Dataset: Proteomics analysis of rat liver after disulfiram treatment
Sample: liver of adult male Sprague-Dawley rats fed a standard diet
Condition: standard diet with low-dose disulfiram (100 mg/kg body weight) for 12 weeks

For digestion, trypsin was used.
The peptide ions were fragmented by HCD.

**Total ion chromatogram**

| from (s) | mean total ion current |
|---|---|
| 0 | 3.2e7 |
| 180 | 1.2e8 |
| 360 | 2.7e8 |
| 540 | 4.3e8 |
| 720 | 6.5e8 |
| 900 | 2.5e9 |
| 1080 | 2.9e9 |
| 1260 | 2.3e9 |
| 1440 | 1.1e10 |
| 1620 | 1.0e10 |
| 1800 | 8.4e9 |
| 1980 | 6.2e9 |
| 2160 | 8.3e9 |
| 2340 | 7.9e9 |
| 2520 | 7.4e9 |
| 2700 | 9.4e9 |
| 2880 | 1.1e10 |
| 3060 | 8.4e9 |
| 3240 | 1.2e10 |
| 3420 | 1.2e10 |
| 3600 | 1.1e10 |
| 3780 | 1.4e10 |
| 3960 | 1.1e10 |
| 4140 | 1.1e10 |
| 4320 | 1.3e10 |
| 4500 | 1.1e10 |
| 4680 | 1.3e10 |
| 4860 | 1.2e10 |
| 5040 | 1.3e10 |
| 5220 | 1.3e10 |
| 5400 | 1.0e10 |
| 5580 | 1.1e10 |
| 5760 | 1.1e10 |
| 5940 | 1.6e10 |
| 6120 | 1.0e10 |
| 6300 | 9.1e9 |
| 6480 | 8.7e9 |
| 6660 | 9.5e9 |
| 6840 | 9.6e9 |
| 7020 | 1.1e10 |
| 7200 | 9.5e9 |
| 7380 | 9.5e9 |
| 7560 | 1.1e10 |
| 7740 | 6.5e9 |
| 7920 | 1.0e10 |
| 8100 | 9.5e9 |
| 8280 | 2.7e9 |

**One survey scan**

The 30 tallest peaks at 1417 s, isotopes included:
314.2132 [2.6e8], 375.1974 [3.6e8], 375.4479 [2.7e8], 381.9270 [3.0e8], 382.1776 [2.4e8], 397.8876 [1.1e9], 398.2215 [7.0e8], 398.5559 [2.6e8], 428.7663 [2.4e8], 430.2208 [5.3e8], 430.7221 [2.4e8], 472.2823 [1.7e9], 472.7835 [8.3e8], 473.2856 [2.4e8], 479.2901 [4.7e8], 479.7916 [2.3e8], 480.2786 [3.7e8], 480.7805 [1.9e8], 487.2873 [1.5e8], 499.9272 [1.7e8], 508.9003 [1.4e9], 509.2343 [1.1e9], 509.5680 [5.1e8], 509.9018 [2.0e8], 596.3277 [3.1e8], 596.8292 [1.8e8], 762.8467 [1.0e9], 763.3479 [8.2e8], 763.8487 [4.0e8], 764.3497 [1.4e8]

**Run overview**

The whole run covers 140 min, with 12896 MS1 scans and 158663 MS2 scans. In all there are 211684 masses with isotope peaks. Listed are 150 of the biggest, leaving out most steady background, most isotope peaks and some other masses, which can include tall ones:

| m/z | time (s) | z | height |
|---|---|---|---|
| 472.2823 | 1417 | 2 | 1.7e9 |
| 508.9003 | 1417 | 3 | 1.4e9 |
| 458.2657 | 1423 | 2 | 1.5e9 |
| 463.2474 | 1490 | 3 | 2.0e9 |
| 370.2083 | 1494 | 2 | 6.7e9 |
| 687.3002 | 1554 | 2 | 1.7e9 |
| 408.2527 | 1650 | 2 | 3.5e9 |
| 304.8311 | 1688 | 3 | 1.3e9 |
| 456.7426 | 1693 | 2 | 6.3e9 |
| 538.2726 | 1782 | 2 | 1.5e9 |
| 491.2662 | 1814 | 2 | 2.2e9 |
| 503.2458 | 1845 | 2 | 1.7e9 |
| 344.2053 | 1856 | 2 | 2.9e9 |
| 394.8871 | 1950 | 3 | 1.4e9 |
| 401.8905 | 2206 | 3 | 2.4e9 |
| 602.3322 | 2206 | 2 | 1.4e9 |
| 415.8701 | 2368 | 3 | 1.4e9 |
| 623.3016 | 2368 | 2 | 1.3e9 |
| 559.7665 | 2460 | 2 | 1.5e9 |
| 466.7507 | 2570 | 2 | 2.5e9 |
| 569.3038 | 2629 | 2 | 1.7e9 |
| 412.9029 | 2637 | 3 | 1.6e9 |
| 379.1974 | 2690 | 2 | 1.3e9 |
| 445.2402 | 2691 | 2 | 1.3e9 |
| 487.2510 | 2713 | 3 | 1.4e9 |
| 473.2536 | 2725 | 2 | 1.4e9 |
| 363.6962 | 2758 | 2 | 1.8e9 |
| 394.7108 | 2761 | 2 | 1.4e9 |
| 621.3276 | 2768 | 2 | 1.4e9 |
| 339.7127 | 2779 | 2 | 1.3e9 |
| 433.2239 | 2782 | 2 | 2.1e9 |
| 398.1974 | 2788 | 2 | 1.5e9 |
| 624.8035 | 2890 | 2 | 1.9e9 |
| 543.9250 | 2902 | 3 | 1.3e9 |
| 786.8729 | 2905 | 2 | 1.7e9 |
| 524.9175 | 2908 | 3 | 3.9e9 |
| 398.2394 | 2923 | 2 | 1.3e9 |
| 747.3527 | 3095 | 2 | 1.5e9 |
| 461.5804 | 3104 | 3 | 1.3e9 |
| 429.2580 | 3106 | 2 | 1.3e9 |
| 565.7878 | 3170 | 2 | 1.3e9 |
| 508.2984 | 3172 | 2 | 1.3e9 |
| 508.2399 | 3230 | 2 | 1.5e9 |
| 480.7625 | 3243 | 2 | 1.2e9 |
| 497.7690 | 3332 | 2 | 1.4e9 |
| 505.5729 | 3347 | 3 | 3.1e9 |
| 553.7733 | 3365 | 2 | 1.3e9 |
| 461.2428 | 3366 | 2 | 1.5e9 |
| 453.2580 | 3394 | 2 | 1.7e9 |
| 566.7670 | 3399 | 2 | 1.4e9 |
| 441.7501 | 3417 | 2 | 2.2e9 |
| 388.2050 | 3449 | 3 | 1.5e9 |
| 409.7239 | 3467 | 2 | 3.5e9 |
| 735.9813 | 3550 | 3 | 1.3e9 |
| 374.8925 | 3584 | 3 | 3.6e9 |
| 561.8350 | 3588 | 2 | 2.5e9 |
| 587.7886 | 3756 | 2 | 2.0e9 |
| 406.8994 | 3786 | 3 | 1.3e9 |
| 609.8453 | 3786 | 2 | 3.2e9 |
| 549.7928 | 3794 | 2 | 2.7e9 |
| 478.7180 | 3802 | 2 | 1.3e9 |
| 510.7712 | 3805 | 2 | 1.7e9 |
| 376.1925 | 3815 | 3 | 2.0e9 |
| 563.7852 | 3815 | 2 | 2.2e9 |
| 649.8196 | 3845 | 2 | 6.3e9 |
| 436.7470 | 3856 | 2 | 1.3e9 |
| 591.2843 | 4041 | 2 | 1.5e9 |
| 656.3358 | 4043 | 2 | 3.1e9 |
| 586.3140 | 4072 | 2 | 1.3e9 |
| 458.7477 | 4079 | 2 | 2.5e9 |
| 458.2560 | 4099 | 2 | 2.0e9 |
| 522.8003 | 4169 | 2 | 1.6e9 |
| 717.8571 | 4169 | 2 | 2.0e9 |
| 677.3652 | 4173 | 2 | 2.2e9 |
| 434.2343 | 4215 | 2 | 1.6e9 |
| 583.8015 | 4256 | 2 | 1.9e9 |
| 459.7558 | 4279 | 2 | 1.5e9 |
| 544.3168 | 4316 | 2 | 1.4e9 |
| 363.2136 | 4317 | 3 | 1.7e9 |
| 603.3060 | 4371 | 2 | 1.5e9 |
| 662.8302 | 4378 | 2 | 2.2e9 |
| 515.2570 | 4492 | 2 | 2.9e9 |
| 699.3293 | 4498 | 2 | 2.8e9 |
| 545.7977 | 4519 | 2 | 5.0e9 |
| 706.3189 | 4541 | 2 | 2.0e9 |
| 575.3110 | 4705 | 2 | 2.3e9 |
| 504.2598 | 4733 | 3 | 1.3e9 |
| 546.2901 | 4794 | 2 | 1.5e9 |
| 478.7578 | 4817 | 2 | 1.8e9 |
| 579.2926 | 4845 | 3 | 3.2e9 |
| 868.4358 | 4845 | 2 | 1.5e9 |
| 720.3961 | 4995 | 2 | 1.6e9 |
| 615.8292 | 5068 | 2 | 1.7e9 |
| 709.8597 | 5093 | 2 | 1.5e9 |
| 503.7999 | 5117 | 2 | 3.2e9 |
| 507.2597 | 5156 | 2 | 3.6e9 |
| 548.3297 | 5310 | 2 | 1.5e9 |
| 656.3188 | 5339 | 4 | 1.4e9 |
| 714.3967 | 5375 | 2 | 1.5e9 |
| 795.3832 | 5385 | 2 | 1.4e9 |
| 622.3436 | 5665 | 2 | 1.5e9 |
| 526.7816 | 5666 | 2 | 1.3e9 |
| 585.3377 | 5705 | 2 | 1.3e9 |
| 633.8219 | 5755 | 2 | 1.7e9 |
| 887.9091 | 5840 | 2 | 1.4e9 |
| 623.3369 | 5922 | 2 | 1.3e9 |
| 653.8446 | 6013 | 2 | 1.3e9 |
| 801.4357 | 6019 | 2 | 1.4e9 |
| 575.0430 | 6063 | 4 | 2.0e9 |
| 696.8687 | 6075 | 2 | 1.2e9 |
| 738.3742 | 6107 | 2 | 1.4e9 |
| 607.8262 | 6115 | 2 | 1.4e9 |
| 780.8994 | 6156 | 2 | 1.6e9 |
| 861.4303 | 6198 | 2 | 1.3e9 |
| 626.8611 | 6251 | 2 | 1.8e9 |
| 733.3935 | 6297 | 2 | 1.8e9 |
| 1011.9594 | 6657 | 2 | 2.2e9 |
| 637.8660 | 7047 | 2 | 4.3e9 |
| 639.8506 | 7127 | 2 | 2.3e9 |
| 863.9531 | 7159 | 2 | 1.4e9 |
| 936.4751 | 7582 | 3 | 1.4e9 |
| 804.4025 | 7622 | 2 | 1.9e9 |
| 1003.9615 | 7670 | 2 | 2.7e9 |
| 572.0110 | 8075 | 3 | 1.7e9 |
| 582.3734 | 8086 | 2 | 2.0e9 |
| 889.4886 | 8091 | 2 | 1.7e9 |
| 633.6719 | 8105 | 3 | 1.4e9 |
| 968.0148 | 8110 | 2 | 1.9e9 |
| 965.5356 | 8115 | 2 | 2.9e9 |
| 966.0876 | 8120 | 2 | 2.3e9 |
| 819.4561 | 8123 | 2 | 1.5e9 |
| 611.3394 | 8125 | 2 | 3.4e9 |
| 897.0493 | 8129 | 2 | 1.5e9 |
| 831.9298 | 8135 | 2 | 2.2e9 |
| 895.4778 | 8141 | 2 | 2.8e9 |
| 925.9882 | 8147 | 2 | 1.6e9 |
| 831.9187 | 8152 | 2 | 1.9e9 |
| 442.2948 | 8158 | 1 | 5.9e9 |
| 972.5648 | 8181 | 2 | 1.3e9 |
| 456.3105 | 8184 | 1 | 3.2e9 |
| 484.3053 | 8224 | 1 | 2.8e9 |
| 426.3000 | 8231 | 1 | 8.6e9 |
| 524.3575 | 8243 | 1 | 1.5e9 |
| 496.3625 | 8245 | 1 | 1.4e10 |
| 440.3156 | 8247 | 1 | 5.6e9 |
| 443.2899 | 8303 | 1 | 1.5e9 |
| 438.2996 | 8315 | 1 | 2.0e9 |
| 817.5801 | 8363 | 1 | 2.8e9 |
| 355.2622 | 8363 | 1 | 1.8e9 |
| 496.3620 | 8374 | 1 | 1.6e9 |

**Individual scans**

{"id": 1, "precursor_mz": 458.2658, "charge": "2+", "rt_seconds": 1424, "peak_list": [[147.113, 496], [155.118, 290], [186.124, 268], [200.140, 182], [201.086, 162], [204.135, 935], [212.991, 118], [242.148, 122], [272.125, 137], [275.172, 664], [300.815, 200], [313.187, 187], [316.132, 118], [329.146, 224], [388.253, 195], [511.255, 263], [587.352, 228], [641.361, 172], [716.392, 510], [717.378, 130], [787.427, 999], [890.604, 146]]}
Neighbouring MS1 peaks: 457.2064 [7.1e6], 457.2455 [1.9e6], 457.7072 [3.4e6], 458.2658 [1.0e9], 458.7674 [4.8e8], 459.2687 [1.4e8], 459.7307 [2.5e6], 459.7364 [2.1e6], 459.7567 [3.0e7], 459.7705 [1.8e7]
Explained peaks:
* 147.113 = y1 +K
* 204.135 = y2 +G
* 275.172 = y3 +A
* 388.253 = y4 +I
* 587.352 = y6 +AQ
* 716.392 = y7 +E
* 787.427 = y8 +A
* 200.140 = b2 +KA
* 641.361 = b6
* 186.124 = y2-H2O
* 511.255 = b5-NH3
* 201.086 = internal AE
* 242.148 = internal QI
* 272.125 = internal AEA
* 313.187 = internal AQI
* 329.146 = internal EAQ
Sequences that fit:
#1 KAEAQIAGK: confident
From: Aspartate aminotransferase, mitochondrial (Got2, P00507)

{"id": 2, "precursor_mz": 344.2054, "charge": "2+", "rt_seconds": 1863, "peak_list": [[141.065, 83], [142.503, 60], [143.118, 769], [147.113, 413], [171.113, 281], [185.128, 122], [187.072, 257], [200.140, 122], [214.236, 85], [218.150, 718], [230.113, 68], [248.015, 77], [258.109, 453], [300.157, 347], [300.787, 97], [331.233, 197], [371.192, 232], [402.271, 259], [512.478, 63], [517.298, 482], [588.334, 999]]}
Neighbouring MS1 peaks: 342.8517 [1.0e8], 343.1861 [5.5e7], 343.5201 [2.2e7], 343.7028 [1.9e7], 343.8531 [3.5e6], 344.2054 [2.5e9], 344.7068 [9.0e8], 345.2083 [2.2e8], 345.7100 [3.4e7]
Explained peaks:
* 147.113 = y1 +K
* 218.150 = y2 +A
* 331.233 = y3 +L
* 402.271 = y4 +A
* 517.298 = y5 +D
* 588.334 = y6 +A
* 171.113 = b2 +VA
* 200.140 = y2-H2O
* 143.118 = a2
* 185.128 = internal AL
* 187.072 = internal AD
* 258.109 = internal ADA
* 300.157 = internal DAL
* 371.192 = internal ADAL
Sequences that fit:
#1 VADALAK: confident
From: Hemoglobin subunit alpha-1/2 (Hba1, P01946) (or a close relative)

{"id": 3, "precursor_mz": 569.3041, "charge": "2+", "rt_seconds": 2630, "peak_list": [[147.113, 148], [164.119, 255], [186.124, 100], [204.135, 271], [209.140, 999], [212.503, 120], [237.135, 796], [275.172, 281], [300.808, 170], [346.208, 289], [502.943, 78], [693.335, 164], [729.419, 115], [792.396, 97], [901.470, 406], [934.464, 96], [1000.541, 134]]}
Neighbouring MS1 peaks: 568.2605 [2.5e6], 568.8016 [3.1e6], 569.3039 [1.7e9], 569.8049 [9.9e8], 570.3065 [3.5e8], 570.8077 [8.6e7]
Explained peaks:
* 147.113 = y1 +K
* 204.135 = y2 +G
* 275.172 = y3 +A
* 346.208 = y4 +A
* 729.419 = y8
* 901.470 = y10 +GD
* 1000.541 = y11 +V
* 237.135 = b2 +HV
* 693.335 = b7
* 792.396 = b8 +V
* 934.464 = b10 +AA
* 186.124 = y2-H2O
* 209.140 = a2
Sequences that fit:
#1 HVGDLGNVAAGK: confident
From: Superoxide dismutase [Cu-Zn] (Sod1, P07632)

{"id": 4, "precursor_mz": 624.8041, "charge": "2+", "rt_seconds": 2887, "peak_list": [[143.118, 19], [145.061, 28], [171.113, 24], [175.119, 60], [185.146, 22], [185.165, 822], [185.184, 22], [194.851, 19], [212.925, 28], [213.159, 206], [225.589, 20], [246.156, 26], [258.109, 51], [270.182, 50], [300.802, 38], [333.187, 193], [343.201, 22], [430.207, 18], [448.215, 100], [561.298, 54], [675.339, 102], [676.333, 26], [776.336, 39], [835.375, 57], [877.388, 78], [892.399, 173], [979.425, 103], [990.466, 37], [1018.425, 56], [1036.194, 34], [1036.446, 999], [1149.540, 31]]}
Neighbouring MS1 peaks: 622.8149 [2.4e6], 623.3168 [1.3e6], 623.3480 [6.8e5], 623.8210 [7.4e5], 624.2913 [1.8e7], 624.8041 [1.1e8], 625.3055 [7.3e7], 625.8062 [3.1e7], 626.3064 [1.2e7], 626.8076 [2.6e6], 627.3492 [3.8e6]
Explained peaks:
* 175.119 = y1 +R
* 246.156 = y2 +A
* 333.187 = y3 +S
* 448.215 = y4 +D
* 561.298 = y5 +L
* 675.339 = y6 +N
* 835.375 = y7 +C[Carbamidomethyl]
* 892.399 = y8 +G
* 979.425 = y9 +S
* 1036.446 = y10 +G
* 1149.540 = y11 +I
* 213.159 = b2 +VI
* 270.182 = b3 +G
* 430.207 = y4-H2O
* 185.165 = a2
* 143.118 = internal IG-CO
* 145.061 = internal GS
* 171.113 = internal IG
Sequences that fit:
#1 VIGSGC[Carbamidomethyl]NLDSAR: confident
From: L-lactate dehydrogenase A chain (Ldha, P04642) (or a close relative)

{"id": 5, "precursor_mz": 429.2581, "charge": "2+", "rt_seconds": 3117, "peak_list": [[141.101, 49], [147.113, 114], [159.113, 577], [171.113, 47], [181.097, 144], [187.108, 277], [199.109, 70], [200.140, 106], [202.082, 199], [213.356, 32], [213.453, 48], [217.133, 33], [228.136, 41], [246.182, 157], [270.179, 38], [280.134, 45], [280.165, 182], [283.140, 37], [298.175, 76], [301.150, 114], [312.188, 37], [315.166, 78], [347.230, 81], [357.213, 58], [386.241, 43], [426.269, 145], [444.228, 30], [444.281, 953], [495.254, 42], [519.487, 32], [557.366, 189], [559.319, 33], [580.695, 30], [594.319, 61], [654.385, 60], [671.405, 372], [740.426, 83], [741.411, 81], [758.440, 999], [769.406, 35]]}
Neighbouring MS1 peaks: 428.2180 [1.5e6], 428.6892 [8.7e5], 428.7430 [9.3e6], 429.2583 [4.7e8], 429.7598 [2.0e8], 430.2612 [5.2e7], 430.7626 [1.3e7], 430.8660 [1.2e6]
Explained peaks:
* 147.113 = y1 +K
* 246.182 = y2 +V
* 347.230 = y3 +T
* 444.281 = y4 +P
* 557.366 = y5 +L
* 671.405 = y6 +N
* 758.440 = y7 +S
* 187.108 = b2 +VS
* 301.150 = b3 +N
* 426.269 = y4-H2O
* 270.179 = y5-H2O^2+
* 654.385 = y6-NH3
* 740.426 = y7-H2O
* 741.411 = y7-NH3
* 283.140 = b3-H2O
* 594.319 = b6-H2O
* 159.113 = a2
* 171.113 = internal PT-CO
* 181.097 = internal PT-H2O
* 199.109 = internal PT
* 200.140 = internal NL-CO
* 202.082 = internal SN
* 228.136 = internal NL
* 280.165 = internal PTV-H2O
* 298.175 = internal PTV
* 315.166 = internal SNL
Sequences that fit:
#1 VSNLPTVK: confident
From: Glutathione S-transferase alpha-3 (Gsta3, P04904) (or a close relative)

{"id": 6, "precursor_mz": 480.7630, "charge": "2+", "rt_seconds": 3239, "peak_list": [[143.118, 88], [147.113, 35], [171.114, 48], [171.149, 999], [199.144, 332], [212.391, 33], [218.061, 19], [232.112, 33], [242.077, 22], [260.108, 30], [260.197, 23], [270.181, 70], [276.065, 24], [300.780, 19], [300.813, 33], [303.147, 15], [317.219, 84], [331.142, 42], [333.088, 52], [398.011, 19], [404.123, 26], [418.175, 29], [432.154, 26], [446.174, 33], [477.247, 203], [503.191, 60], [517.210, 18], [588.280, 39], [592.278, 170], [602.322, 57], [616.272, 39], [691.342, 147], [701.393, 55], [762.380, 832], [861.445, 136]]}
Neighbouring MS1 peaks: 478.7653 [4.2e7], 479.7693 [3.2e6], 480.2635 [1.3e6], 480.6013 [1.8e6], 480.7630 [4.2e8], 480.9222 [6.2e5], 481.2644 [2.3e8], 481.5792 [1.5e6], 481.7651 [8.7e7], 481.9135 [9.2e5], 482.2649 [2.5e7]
Explained peaks:
* 147.113 = y1 +K
* 260.197 = y2 +I
* 317.219 = y3 +G
* 477.247 = y4 +C[Carbamidomethyl]
* 592.278 = y5 +D
* 691.342 = y6 +V
* 762.380 = y7 +A
* 861.445 = y8 +V
* 199.144 = b2 +VV
* 270.181 = b3 +A
* 171.149 = a2
* 143.118 = internal VA-CO
* 171.114 = internal VA
* 218.061 = internal C[Carbamidomethyl]G
* 276.065 = internal DC[Carbamidomethyl]
* 331.142 = internal C[Carbamidomethyl]GI
* 333.088 = internal DC[Carbamidomethyl]G
* 432.154 = internal VDC[Carbamidomethyl]G
Sequences that fit:
#1 VVAVDC[Carbamidomethyl]GIK: confident
From: Carbamoyl-phosphate synthase [ammonia], mitochondrial (Cps1, P07756)

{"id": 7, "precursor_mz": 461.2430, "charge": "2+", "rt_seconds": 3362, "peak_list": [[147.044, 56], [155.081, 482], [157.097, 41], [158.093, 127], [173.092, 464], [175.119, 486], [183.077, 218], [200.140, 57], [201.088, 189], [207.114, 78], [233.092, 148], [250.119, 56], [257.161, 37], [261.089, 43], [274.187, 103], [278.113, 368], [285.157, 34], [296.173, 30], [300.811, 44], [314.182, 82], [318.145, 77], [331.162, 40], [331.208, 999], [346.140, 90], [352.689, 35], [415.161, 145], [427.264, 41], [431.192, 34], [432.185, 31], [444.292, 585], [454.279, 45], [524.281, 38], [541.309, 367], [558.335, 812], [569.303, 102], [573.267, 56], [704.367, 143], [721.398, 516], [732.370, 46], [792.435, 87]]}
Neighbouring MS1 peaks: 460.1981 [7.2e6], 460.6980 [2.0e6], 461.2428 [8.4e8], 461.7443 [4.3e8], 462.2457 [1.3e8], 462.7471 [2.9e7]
Explained peaks:
* 175.119 = y1 +R
* 274.187 = y2 +V
* 331.208 = y3 +G
* 444.292 = y4 +L
* 558.335 = y5 +N
* 721.398 = y6 +Y
* 792.435 = y7 +A
* 201.088 = b2 +EA
* 158.093 = y1-NH3
* 257.161 = y2-NH3
* 314.182 = y3-NH3
* 427.264 = y4-NH3
* 541.309 = y5-NH3
* 704.367 = y6-NH3
* 352.689 = y6-NH3^2+
* 183.077 = b2-H2O
* 346.140 = b3-H2O
* 573.267 = b5-H2O
* 173.092 = a2
* 157.097 = internal GV
* 250.119 = internal YN-CO
* 278.113 = internal YN
* 285.157 = internal NLG
Sequences that fit:
#1 EAYNLGVR: confident
From: Betaine--homocysteine S-methyltransferase 1 (Bhmt, O09171) (or a close relative)

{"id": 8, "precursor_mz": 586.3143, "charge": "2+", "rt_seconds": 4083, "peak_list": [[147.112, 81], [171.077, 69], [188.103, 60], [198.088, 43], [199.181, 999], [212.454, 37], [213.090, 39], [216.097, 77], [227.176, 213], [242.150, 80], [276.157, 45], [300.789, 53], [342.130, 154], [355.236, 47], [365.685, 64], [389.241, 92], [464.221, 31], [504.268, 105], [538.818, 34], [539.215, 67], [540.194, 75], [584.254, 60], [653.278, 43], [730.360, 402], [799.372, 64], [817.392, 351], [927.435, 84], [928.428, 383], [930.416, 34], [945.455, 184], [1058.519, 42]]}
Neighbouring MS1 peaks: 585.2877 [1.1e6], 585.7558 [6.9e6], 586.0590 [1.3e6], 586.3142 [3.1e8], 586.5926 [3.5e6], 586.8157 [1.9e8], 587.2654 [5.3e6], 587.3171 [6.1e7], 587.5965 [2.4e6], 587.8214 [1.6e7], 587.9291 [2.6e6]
Explained peaks:
* 147.112 = y1 +K
* 276.157 = y2 +E
* 389.241 = y3 +L
* 504.268 = y4 +D
* 730.360 = y6 +PE
* 365.685 = y6^2+
* 817.392 = y7 +S
* 945.455 = y8 +Q
* 227.176 = b2 +LI
* 355.236 = b3 +Q
* 799.372 = y7-H2O
* 927.435 = y8-H2O
* 928.428 = y8-NH3
* 464.221 = y8-H2O^2+
* 199.181 = a2
* 188.103 = internal QS-CO
* 198.088 = internal QS-H2O
* 216.097 = internal QS
* 242.150 = internal IQ
* 342.130 = internal PED
* 584.254 = internal PEDLE
Sequences that fit:
#1 LIQSPEDLEK: confident
From: Glutathione S-transferase alpha-2 (Gsta2, P04903)

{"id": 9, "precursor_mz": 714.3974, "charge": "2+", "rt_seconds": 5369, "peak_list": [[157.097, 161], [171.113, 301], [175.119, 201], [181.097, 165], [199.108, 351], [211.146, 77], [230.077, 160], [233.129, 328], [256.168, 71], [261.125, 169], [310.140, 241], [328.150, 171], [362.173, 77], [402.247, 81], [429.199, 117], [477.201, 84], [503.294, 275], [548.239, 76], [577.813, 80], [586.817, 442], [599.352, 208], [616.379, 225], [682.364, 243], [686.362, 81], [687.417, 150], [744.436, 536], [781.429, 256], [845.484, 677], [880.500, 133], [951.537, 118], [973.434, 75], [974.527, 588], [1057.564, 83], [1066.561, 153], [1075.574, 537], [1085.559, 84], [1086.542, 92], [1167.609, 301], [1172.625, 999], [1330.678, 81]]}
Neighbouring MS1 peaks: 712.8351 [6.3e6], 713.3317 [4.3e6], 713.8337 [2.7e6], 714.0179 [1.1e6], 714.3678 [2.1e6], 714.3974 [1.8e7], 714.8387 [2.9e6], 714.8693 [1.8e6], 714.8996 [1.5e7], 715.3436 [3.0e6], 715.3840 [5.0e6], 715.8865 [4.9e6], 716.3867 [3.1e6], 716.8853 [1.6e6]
Explained peaks:
* 175.119 = y1 +R
* 402.247 = y3 +LN
* 503.294 = y4 +T
* 616.379 = y5 +L
* 687.417 = y6 +A
* 744.436 = y7 +G
* 845.484 = y8 +T
* 974.527 = y9 +E
* 1075.574 = y10 +T
* 1172.625 = y11 +P
* 586.817 = y11^2+
* 157.097 = b2 +VG
* 256.168 = b3 +V
* 599.352 = y5-NH3
* 1057.564 = y10-H2O
* 577.813 = y11-H2O^2+
* 171.113 = internal PT-CO
* 181.097 = internal PT-H2O
* 199.108 = internal PT
* 310.140 = internal PTE-H2O
* 328.150 = internal PTE
* 429.199 = internal PTET
Sequences that fit:
#1 VGVPTETGALTLNR: confident
From: 3-ketoacyl-CoA thiolase, mitochondrial (Acaa2, P13437)

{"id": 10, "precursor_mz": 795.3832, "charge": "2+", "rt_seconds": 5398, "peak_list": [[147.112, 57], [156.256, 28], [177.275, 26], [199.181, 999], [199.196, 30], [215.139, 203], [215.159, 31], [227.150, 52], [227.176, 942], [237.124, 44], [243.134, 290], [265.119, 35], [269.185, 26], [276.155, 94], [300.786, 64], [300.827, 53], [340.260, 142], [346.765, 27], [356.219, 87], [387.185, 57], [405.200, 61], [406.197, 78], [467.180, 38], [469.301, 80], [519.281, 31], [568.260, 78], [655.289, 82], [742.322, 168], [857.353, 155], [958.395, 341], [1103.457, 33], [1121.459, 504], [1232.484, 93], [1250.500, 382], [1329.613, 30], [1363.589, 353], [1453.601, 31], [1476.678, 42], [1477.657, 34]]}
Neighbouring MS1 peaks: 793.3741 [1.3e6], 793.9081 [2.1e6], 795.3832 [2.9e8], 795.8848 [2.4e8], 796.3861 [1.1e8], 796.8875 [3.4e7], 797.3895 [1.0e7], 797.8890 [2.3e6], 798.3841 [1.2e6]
Explained peaks:
* 147.112 = y1 +K
* 276.155 = y2 +E
* 405.200 = y3 +E
* 568.260 = y4 +Y
* 655.289 = y5 +S
* 742.322 = y6 +S
* 857.353 = y7 +D
* 958.395 = y8 +T
* 1121.459 = y9 +Y
* 1250.500 = y10 +E
* 1363.589 = y11 +L
* 1476.678 = y12 +L
* 227.176 = b2 +LL
* 340.260 = b3 +L
* 469.301 = b4 +E
* 387.185 = y3-H2O
* 1103.457 = y9-H2O
* 1232.484 = y10-H2O
* 199.181 = a2
* 215.139 = internal LE-CO
* 237.124 = internal YT-CO
* 243.134 = internal LE
* 265.119 = internal YT
* 356.219 = internal LLE
* 406.197 = internal LEY
* 467.180 = internal YTDS
* 519.281 = internal LLEY
Sequences that fit:
#1 LLLEYTDSSYEEK: confident
From: Glutathione S-transferase Mu 1 (Gstm1, P04905) (or a close relative)

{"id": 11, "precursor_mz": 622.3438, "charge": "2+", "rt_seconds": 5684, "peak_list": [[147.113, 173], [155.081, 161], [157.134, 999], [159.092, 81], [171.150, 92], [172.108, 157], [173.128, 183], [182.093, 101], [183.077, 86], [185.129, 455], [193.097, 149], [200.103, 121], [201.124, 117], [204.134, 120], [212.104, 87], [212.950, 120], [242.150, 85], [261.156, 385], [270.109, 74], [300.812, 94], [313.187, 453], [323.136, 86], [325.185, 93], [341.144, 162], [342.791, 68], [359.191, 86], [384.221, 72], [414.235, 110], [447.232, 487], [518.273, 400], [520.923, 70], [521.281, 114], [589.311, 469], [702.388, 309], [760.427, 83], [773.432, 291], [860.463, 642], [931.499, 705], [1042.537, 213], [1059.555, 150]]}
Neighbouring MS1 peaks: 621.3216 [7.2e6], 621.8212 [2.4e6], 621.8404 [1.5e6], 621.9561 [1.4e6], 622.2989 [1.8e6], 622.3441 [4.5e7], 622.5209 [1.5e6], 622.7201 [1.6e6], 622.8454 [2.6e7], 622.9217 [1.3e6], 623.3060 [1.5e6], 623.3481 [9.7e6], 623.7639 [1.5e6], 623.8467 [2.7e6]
Explained peaks:
* 147.113 = y1 +K
* 204.134 = y2 +G
* 261.156 = y3 +G
* 447.232 = y4 +W
* 518.273 = y5 +A
* 589.311 = y6 +A
* 702.388 = y7 +L
* 773.432 = y8 +A
* 860.463 = y9 +S
* 931.499 = y10 +A
* 1059.555 = y11 +Q
* 185.129 = b2 +AL
* 313.187 = b3 +Q
* 384.221 = b4 +A
* 1042.537 = y11-NH3
* 521.281 = y11-H2O^2+
* 157.134 = a2
* 172.108 = internal QA-CO
* 200.103 = internal QA
* 242.150 = internal LQ
* 159.092 = imm W
Sequences that fit:
#1 ALQASALAAWGGK: confident
From: Fructose-bisphosphate aldolase B (Aldob, P00884)

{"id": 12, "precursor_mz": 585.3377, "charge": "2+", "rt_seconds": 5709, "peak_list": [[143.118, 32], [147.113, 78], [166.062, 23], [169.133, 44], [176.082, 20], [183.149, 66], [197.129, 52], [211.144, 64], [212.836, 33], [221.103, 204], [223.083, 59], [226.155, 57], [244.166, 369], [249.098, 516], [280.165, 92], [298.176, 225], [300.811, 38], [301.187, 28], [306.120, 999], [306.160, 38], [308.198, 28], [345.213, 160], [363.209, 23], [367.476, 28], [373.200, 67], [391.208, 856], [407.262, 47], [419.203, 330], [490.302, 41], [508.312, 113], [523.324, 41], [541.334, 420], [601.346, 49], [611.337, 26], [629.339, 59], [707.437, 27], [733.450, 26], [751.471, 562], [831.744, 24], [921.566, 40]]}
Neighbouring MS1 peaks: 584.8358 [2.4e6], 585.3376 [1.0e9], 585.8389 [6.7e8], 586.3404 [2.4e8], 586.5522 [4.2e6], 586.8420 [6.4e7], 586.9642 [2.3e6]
Explained peaks:
* 147.113 = y1 +K
* 244.166 = y2 +P
* 345.213 = y3 +T
* 541.334 = y5 +PV
* 751.471 = y7 +PI
* 249.098 = b2 +[Gln->pyro-Glu]-QH
* 306.120 = b3 +G
* 419.203 = b4 +I
* 629.339 = b6 +PI
* 226.155 = y2-H2O
* 523.324 = y5-H2O
* 221.103 = a2
* 391.208 = a4
* 601.346 = a6
* 169.133 = internal PV-CO
* 183.149 = internal IP-CO
* 197.129 = internal PV
* 211.144 = internal IP
* 280.165 = internal PVT-H2O
* 298.176 = internal PVT
* 308.198 = internal PIP
* 407.262 = internal PIPV
* 508.312 = internal PIPVT
Sequences that fit:
#1 [Gln->pyro-Glu]-QHGIPIPVTPK: confident
From: Argininosuccinate synthase (Ass1, P09034)

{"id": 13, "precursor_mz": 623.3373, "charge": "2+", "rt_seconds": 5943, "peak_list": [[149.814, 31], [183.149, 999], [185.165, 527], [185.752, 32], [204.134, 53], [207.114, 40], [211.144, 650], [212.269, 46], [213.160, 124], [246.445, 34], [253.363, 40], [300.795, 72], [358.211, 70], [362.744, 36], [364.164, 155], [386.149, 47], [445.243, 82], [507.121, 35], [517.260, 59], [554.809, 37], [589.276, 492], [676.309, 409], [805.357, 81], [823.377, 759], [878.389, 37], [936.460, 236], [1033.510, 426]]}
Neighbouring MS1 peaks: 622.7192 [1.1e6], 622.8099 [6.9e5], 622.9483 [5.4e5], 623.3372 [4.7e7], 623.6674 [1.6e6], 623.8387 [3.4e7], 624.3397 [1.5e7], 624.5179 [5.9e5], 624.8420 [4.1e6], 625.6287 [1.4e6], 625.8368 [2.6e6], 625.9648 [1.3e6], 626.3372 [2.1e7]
Explained peaks:
* 204.134 = y2 +GK
* 364.164 = y3 +C[Carbamidomethyl]
* 589.276 = y5 +PQ
* 676.309 = y6 +S
* 823.377 = y7 +F
* 936.460 = y8 +L
* 1033.510 = y9 +P
* 517.260 = y9^2+
* 213.160 = b2 +VI
* 185.165 = a2
* 183.149 = internal IP-CO
* 211.144 = internal IP
* 358.211 = internal PLF
* 386.149 = internal PQC[Carbamidomethyl]
* 445.243 = internal PLFS
Sequences that fit:
#1 VIPLFSPQC[Carbamidomethyl]GK: confident
From: Alcohol dehydrogenase 1 (Adh1, P06757)

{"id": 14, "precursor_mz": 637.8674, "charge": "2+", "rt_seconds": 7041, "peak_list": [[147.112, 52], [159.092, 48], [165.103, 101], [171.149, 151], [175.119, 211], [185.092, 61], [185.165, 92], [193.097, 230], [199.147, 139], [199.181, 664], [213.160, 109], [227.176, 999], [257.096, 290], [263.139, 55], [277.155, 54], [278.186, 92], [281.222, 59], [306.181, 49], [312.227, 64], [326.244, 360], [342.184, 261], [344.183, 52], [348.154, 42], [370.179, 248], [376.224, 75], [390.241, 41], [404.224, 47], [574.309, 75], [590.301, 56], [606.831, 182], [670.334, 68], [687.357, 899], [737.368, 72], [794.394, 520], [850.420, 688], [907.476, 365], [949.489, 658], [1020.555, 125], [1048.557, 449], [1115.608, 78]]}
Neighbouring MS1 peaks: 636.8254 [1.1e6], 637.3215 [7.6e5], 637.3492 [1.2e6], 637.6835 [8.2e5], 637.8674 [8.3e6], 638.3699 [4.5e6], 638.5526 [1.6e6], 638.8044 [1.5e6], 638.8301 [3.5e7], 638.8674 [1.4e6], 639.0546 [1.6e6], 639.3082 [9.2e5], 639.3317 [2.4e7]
Explained peaks:
* 175.119 = y1 +R
* 404.224 = y3 +TQ
* 590.301 = y4 +W
* 687.357 = y5 +P
* 344.183 = y5^2+
* 850.420 = y6 +Y
* 949.489 = y7 +V
* 1048.557 = y8 +V
* 227.176 = b2 +LL
* 326.244 = b3 +V
* 670.334 = y5-NH3
* 199.181 = a2
* 185.165 = internal LV-CO
* 213.160 = internal LV
* 263.139 = internal VY
* 312.227 = internal LVV
* 159.092 = imm W
Sequences that fit:
#1 LLVVYPWTQR: confident
From: Hemoglobin subunit beta-1 (Hbb, P02091) (or a close relative)

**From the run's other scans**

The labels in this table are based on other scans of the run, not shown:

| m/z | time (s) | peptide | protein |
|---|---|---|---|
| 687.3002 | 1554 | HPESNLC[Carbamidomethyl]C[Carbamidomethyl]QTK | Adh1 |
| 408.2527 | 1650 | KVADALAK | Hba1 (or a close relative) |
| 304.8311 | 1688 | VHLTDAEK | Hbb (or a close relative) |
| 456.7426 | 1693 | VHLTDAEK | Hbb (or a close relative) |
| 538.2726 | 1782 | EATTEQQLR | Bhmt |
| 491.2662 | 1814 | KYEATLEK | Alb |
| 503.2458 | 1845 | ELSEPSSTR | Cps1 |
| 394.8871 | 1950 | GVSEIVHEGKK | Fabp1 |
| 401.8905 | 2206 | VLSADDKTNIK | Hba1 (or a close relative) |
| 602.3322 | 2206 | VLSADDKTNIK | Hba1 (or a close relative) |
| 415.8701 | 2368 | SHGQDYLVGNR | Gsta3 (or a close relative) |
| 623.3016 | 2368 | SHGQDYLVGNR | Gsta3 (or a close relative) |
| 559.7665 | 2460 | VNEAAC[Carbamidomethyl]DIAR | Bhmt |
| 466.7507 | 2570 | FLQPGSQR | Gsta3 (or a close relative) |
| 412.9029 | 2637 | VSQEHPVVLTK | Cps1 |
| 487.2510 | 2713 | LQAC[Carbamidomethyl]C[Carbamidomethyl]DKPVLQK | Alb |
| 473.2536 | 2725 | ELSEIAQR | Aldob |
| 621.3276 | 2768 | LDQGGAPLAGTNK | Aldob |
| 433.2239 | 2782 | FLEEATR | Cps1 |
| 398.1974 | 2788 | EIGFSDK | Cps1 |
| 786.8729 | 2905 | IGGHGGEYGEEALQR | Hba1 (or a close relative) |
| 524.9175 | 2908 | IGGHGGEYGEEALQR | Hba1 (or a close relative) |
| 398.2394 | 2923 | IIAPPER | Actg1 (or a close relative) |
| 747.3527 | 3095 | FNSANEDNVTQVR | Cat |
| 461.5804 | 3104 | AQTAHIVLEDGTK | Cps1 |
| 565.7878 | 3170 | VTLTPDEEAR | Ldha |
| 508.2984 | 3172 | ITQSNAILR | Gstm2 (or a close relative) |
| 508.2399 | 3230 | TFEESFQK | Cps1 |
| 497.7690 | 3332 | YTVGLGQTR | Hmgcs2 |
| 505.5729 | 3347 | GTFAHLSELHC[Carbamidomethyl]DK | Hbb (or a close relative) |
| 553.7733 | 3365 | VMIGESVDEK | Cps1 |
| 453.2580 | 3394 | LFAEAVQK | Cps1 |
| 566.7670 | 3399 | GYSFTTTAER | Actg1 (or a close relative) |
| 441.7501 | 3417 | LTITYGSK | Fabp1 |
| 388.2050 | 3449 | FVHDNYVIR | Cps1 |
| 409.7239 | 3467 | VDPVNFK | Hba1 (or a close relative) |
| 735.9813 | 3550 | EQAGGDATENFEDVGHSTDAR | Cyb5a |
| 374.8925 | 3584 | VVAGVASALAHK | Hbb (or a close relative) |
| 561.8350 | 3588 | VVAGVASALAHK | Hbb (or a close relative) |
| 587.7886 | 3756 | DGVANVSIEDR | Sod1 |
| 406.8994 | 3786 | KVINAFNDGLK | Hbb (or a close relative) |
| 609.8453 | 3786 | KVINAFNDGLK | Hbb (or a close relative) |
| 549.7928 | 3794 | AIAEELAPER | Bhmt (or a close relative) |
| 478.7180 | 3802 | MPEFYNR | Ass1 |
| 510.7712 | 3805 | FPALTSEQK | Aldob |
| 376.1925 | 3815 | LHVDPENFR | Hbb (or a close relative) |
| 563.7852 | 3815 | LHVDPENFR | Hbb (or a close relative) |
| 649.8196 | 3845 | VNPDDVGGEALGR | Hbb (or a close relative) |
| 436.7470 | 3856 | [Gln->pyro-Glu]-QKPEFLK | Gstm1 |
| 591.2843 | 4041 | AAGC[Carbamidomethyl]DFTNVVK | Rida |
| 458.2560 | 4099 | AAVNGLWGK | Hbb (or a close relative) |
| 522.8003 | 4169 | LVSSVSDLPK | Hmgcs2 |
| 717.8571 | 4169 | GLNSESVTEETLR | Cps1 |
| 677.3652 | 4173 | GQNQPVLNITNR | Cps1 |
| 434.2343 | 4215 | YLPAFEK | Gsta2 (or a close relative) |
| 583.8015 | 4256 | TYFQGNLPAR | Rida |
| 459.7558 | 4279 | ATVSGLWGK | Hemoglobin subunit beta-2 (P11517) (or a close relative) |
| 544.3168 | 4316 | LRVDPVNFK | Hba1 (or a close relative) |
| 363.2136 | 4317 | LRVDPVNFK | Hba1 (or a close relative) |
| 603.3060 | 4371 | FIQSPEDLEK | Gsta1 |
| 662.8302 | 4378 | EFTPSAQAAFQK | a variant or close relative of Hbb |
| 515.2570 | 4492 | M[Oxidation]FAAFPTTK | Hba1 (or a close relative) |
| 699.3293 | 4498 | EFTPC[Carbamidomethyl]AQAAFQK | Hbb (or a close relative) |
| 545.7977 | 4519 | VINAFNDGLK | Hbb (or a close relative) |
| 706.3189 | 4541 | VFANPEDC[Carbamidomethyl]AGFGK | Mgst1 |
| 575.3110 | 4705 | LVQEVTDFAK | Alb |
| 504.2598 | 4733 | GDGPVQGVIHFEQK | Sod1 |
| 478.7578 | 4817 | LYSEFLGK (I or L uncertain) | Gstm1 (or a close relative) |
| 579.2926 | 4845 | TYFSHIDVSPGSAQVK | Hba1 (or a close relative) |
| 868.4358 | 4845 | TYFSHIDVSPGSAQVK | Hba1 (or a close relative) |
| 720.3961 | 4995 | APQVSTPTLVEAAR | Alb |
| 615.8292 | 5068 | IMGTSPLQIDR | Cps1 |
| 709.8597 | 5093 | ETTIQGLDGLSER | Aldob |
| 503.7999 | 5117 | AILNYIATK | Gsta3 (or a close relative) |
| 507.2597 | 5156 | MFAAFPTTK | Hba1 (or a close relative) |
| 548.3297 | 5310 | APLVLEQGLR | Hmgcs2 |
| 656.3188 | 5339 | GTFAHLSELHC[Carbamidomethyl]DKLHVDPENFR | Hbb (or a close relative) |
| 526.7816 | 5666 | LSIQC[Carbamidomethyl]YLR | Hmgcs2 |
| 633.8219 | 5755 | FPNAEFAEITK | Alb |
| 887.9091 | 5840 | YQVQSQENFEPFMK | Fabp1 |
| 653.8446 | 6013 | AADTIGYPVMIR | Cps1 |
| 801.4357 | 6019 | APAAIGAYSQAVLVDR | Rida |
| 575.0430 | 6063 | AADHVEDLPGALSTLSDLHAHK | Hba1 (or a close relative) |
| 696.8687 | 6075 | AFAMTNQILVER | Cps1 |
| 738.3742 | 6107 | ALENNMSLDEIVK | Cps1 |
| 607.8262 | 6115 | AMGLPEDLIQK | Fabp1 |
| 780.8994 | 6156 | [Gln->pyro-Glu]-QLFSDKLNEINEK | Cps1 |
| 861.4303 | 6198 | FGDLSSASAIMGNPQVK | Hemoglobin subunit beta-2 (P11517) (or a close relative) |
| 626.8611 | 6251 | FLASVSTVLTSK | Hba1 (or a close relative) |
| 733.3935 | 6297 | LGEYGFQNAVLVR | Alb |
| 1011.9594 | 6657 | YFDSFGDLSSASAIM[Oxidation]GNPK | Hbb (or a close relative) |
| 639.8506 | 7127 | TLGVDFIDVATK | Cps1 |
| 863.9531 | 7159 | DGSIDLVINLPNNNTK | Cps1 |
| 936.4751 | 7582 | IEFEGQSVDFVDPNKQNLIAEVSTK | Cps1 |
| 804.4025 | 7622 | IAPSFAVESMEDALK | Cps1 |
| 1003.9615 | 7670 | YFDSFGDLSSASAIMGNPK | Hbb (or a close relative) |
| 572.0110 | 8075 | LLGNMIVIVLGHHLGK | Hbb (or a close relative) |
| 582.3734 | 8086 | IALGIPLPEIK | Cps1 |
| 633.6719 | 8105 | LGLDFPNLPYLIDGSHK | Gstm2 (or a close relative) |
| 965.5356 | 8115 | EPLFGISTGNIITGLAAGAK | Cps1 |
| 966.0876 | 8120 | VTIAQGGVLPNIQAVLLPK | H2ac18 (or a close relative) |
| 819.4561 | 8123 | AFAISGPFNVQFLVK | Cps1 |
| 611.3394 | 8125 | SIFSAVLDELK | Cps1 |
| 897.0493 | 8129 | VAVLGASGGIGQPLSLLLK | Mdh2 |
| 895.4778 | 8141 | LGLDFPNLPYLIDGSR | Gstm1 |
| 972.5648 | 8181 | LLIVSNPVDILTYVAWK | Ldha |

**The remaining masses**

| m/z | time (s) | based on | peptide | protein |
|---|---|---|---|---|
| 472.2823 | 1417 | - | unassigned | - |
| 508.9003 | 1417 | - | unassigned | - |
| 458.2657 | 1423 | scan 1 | KAEAQIAGK | Got2 |
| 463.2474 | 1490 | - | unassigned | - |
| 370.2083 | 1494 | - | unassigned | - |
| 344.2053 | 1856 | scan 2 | VADALAK | Hba1 (or a close relative) |
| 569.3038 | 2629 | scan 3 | HVGDLGNVAAGK | Sod1 |
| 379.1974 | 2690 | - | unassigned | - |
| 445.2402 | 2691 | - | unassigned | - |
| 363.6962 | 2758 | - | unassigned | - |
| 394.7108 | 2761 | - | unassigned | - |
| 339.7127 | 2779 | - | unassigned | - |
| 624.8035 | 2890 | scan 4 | VIGSGC[Carbamidomethyl]NLDSAR | Ldha (or a close relative) |
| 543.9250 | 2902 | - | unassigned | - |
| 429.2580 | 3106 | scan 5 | VSNLPTVK | Gsta3 (or a close relative) |
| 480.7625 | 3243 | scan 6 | VVAVDC[Carbamidomethyl]GIK | Cps1 |
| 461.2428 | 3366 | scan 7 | EAYNLGVR | Bhmt (or a close relative) |
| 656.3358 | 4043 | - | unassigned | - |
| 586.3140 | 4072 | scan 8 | LIQSPEDLEK | Gsta2 |
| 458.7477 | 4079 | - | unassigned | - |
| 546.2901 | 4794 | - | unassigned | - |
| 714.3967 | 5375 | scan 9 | VGVPTETGALTLNR | Acaa2 |
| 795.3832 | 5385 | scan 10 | LLLEYTDSSYEEK | Gstm1 (or a close relative) |
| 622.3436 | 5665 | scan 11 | ALQASALAAWGGK | Aldob |
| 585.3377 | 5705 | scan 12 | [Gln->pyro-Glu]-QHGIPIPVTPK | Ass1 |
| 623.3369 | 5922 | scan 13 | VIPLFSPQC[Carbamidomethyl]GK | Adh1 |
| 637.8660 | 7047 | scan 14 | LLVVYPWTQR | Hbb (or a close relative) |
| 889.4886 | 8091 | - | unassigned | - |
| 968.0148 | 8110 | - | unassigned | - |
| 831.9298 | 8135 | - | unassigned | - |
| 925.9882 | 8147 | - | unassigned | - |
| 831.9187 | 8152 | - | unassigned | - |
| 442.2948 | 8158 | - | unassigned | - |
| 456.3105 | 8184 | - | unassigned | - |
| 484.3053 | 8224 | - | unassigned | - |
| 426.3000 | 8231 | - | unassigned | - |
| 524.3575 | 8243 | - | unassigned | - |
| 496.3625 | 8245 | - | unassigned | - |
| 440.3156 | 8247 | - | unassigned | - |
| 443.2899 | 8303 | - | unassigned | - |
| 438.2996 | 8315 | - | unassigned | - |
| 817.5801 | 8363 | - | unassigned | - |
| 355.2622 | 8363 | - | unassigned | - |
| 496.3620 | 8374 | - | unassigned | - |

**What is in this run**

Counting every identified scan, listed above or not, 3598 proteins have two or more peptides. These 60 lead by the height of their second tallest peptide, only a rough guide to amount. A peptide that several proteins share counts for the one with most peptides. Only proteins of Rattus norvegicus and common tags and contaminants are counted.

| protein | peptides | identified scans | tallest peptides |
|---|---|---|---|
| Hemoglobin subunit beta-1 (Hbb, P02091) | 85 | 1066 | 6.3e9 6.3e9 5.0e9 |
| Hemoglobin subunit alpha-1/2 (Hba1, P01946) | 86 | 705 | 3.9e9 3.6e9 3.5e9 |
| Carbamoyl-phosphate synthase [ammonia], mitochondrial (Cps1, P07756) | 237 | 1224 | 3.4e9 2.9e9 2.3e9 |
| Glutathione S-transferase alpha-3 (Gsta3, P04904) | 30 | 152 | 3.2e9 2.5e9 1.4e9 |
| Albumin (Alb, P02770) | 93 | 360 | 2.3e9 2.2e9 1.8e9 |
| Glutathione S-transferase Mu 1 (Gstm1, P04905) | 44 | 208 | 2.8e9 1.8e9 1.4e9 |
| Superoxide dismutase [Cu-Zn] (Sod1, P07632) | 20 | 147 | 2.0e9 1.7e9 1.3e9 |
| Betaine--homocysteine S-methyltransferase 1 (Bhmt, O09171) | 75 | 271 | 2.7e9 1.6e9 1.5e9 |
| Hydroxymethylglutaryl-CoA synthase, mitochondrial (Hmgcs2, P22791) | 59 | 254 | 2.0e9 1.6e9 1.5e9 |
| Fructose-bisphosphate aldolase B (Aldob, P00884) | 54 | 267 | 1.7e9 1.5e9 1.5e9 |
| 2-iminobutanoate/2-iminopropanoate deaminase (Rida, P52759) | 15 | 62 | 1.9e9 1.5e9 1.4e9 |
| Actin, cytoplasmic 2 (Actg1, P63259) | 57 | 247 | 1.9e9 1.4e9 1.3e9 |
| Fatty acid-binding protein, liver (Fabp1, P02692) | 32 | 217 | 2.2e9 1.4e9 1.4e9 |
| Argininosuccinate synthase (Ass1, P09034) | 50 | 197 | 1.3e9 1.3e9 1.0e9 |
| Glutathione S-transferase Mu 2 (Gstm2, P08010) | 36 | 169 | 1.4e9 1.3e9 9.9e8 |
| Alcohol dehydrogenase 1 (Adh1, P06757) | 39 | 115 | 1.7e9 1.3e9 1.2e9 |
| L-lactate dehydrogenase A chain (Ldha, P04642) | 35 | 92 | 1.9e9 1.3e9 1.3e9 |
| Glutathione S-transferase alpha-2 (Gsta2, P04903) | 17 | 85 | 1.6e9 1.3e9 1.1e9 |
| Hemoglobin subunit beta-2 (P11517) | 9 | 69 | 1.5e9 1.3e9 2.0e7 |
| Histone H2A type 2-A (H2ac18, P0CC09) (or a close relative) | 5 | 19 | 2.3e9 1.3e9 8.9e7 |
| Aldehyde dehydrogenase, mitochondrial (Aldh2, P11884) | 58 | 179 | 1.2e9 1.2e9 1.2e9 |
| ATP synthase F(1) complex subunit alpha, mitochondrial (Atp5f1a, P15999) | 53 | 167 | 1.2e9 1.2e9 1.2e9 |
| Aspartate aminotransferase, mitochondrial (Got2, P00507) | 50 | 132 | 1.5e9 1.2e9 8.9e8 |
| Catalase (Cat, P04762) | 68 | 245 | 1.5e9 1.1e9 1.0e9 |
| 3-ketoacyl-CoA thiolase, mitochondrial (Acaa2, P13437) | 60 | 196 | 1.5e9 1.1e9 9.0e8 |
| Histone H2B type 1 (Q00715) | 18 | 72 | 1.4e9 1.1e9 9.9e8 |
| Histone H4 (H4c2, P62804) | 16 | 57 | 1.2e9 1.0e9 9.6e8 |
| Glutathione S-transferase alpha-1 (Gsta1, P00502) | 5 | 14 | 1.5e9 9.8e8 5.0e8 |
| Acyl-CoA-binding protein (Dbi, P11030) | 15 | 73 | 1.2e9 9.4e8 7.1e8 |
| Cytochrome b5 (Cyb5a, P00173) | 23 | 60 | 1.3e9 9.4e8 9.1e8 |
| D-dopachrome decarboxylase (Ddt, P80254) | 16 | 60 | 1.0e9 9.3e8 7.2e8 |
| ATP synthase F(1) complex catalytic subunit beta, mitochondrial (Atp5f1b, P10719) | 56 | 232 | 9.8e8 9.1e8 8.4e8 |
| Glutamate dehydrogenase 1, mitochondrial (Glud1, P10860) | 68 | 274 | 9.1e8 9.0e8 8.8e8 |
| Thiosulfate sulfurtransferase (Tst, P24329) | 23 | 76 | 1.0e9 9.0e8 8.9e8 |
| UDP-glucuronosyltransferase 2B17 (Ugt2b17, P08542) | 46 | 103 | 9.3e8 8.7e8 6.2e8 |
| Zero beta-globin (Q63011) | 12 | 71 | 9.3e8 8.6e8 7.9e8 |
| Glyceraldehyde-3-phosphate dehydrogenase (Gapdh, P04797) | 47 | 175 | 8.4e8 8.4e8 7.9e8 |
| Malate dehydrogenase, mitochondrial (Mdh2, P04636) | 29 | 89 | 1.5e9 8.3e8 8.1e8 |
| Peroxiredoxin-1 (Prdx1, Q63716) | 22 | 77 | 1.2e9 8.3e8 7.6e8 |
| Keratin, type II cytoskeletal 8 (Krt8, Q10758) | 58 | 202 | 9.9e8 8.1e8 8.1e8 |
| Arginase-1 (Arg1, P07824) | 42 | 130 | 8.2e8 8.0e8 6.1e8 |
| Keratin, type I cytoskeletal 18 (Krt18, Q5BJY9) | 52 | 168 | 7.9e8 7.8e8 7.2e8 |
| Methylmalonate-semialdehyde/malonate-semialdehyde dehydrogenase [acylating], mitochondrial (Aldh6a1, Q02253) | 55 | 193 | 9.8e8 7.7e8 7.3e8 |
| Ornithine transcarbamylase, mitochondrial (Otc, P00481) | 35 | 146 | 8.9e8 7.7e8 7.4e8 |
| Elongation factor 1-alpha 1 (Eef1a1, P62630) | 28 | 120 | 1.2e9 7.7e8 6.8e8 |
| Catechol O-methyltransferase (Comt, P22734) | 27 | 87 | 9.3e8 7.7e8 7.2e8 |
| 60 kDa heat shock protein, mitochondrial (Hspd1, P63039) | 72 | 200 | 7.5e8 7.5e8 6.5e8 |
| Enoyl-CoA hydratase, mitochondrial (Echs1, P14604) | 25 | 84 | 9.0e8 7.5e8 3.5e8 |
| 10 kDa heat shock protein, mitochondrial (Hspe1, P26772) | 14 | 44 | 1.2e9 7.2e8 5.2e8 |
| Cytochrome P450 2C11 (Cyp2c11, P08683) | 48 | 112 | 9.0e8 6.8e8 5.7e8 |
| Fumarylacetoacetase (Fah, P25093) | 29 | 97 | 7.2e8 6.8e8 5.3e8 |
| Delta-1-pyrroline-5-carboxylate dehydrogenase, mitochondrial (Aldh4a1, P0C2X9) | 41 | 121 | 8.7e8 6.4e8 4.8e8 |
| Fructose-1,6-bisphosphatase 1 (Fbp1, P19112) | 32 | 99 | 7.6e8 6.4e8 3.4e8 |
| Electron transfer flavoprotein subunit alpha, mitochondrial (Etfa, P13803) | 32 | 77 | 7.1e8 6.3e8 6.0e8 |
| Epoxide hydrolase 1 (Ephx1, P07687) | 58 | 132 | 7.3e8 6.1e8 5.3e8 |
| Aldo-keto reductase family 1 member D1 (Akr1d1, P31210) | 38 | 85 | 9.1e8 6.1e8 5.6e8 |
| Glycerol-3-phosphate dehydrogenase [NAD(+)], cytoplasmic (Gpd1, O35077) | 36 | 93 | 6.2e8 6.0e8 6.0e8 |
| Adenosylhomocysteinase (Ahcy, P10760) | 32 | 81 | 7.4e8 6.0e8 4.8e8 |
| Carbonic anhydrase 3 (Ca3, P14141) | 25 | 73 | 6.0e8 6.0e8 3.7e8 |
| ADP/ATP translocase 2 (Slc25a5, Q09073) | 24 | 57 | 6.3e8 5.7e8 4.9e8 |

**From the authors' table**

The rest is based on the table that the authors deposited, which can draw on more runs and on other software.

== Liver proteome of male rats after 12 weeks of low-dose disulfiram versus standard diet ==

Adult male Sprague-Dawley rats received a standard diet with or without disulfiram at 100 mg/kg body weight for 12 weeks, and liver proteins were compared by label-free mass spectrometry. Disulfiram inhibits aldehyde dehydrogenase, although in mice in the same study it raised hepatic ALDH2 activity. Its dithiocarbamate metabolites bind metals and react with thiols, and the drug was studied here for its anti-obesity effects.

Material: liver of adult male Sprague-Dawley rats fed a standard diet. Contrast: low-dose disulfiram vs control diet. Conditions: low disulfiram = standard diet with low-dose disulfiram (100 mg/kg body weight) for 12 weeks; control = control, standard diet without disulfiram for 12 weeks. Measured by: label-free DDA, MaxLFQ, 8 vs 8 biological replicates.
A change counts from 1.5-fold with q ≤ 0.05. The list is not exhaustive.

Of 3775 proteins compared, 31 were higher and 15 lower in “low disulfiram” than in “control”.

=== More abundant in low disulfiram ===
gene	fold_change	same_direction_in
Mt2	16×	8/8
Mt1	10×	8/8
Gsta5	8.3×	8/8
Cyp2b1	5.2×	8/8
Ugt1a1	3.4×	8/8
Akr7a3	3.3×	8/8
Cryl1	2.9×	8/8
Ugt2b1	2.7×	7/8
Ugt1a1	2.5×	8/8
Gsta2	2×	8/8
Ces2h	2×	8/8
Cyp1a2	2×	8/8
Pir	1.9×	8/8
Cyp2c12	1.9×	8/8
Sugct	1.8×	8/8
Ephx1	1.8×	8/8
Ces1c	1.8×	8/8
Aqp1	1.7×	7/7
Ugt1a5	1.7×	8/8
Ugp2	1.6×	8/8
Diablo	1.6×	8/8
Ces1d	1.6×	8/8
Ido2	1.6×	8/8
Cyp2c6	1.6×	8/8
Apon	1.6×	8/8
Slc22a1	1.5×	8/8
Ugdh	1.5×	8/8
Scp2	1.5×	8/8
Ehhadh	1.5×	8/8
Cyp4a10	1.5×	8/8
Ugt2b35	1.5×	8/8

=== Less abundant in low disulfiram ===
gene	fold_change	same_direction_in
Cyp3a2	2.5×	8/8
Phf11	2.4×	7/7
Acat1	2.3×	8/8
Sult1c2a	2.1×	8/8
Gusb	2.1×	8/8
Acnat2	1.9×	8/8
Steap3	1.9×	8/8
Hadha	1.8×	8/8
RGD1309362	1.7×	8/8
Hadhb	1.7×	8/8
Fggy	1.7×	8/8
Oas1a	1.7×	5/5
Fmo5	1.6×	8/8
Gpt2	1.6×	8/8
Rup2l1	1.5×	8/8

The largest increases are in metallothioneins 1 and 2, followed by glutathione S-transferase alpha-5, Cyp2b1 and several UDP-glucuronosyltransferases, which points to induction of drug-metabolising and antioxidant enzymes. Cyp3a2, Acat1 and both subunits of the mitochondrial trifunctional enzyme go down, which touches fatty acid β-oxidation.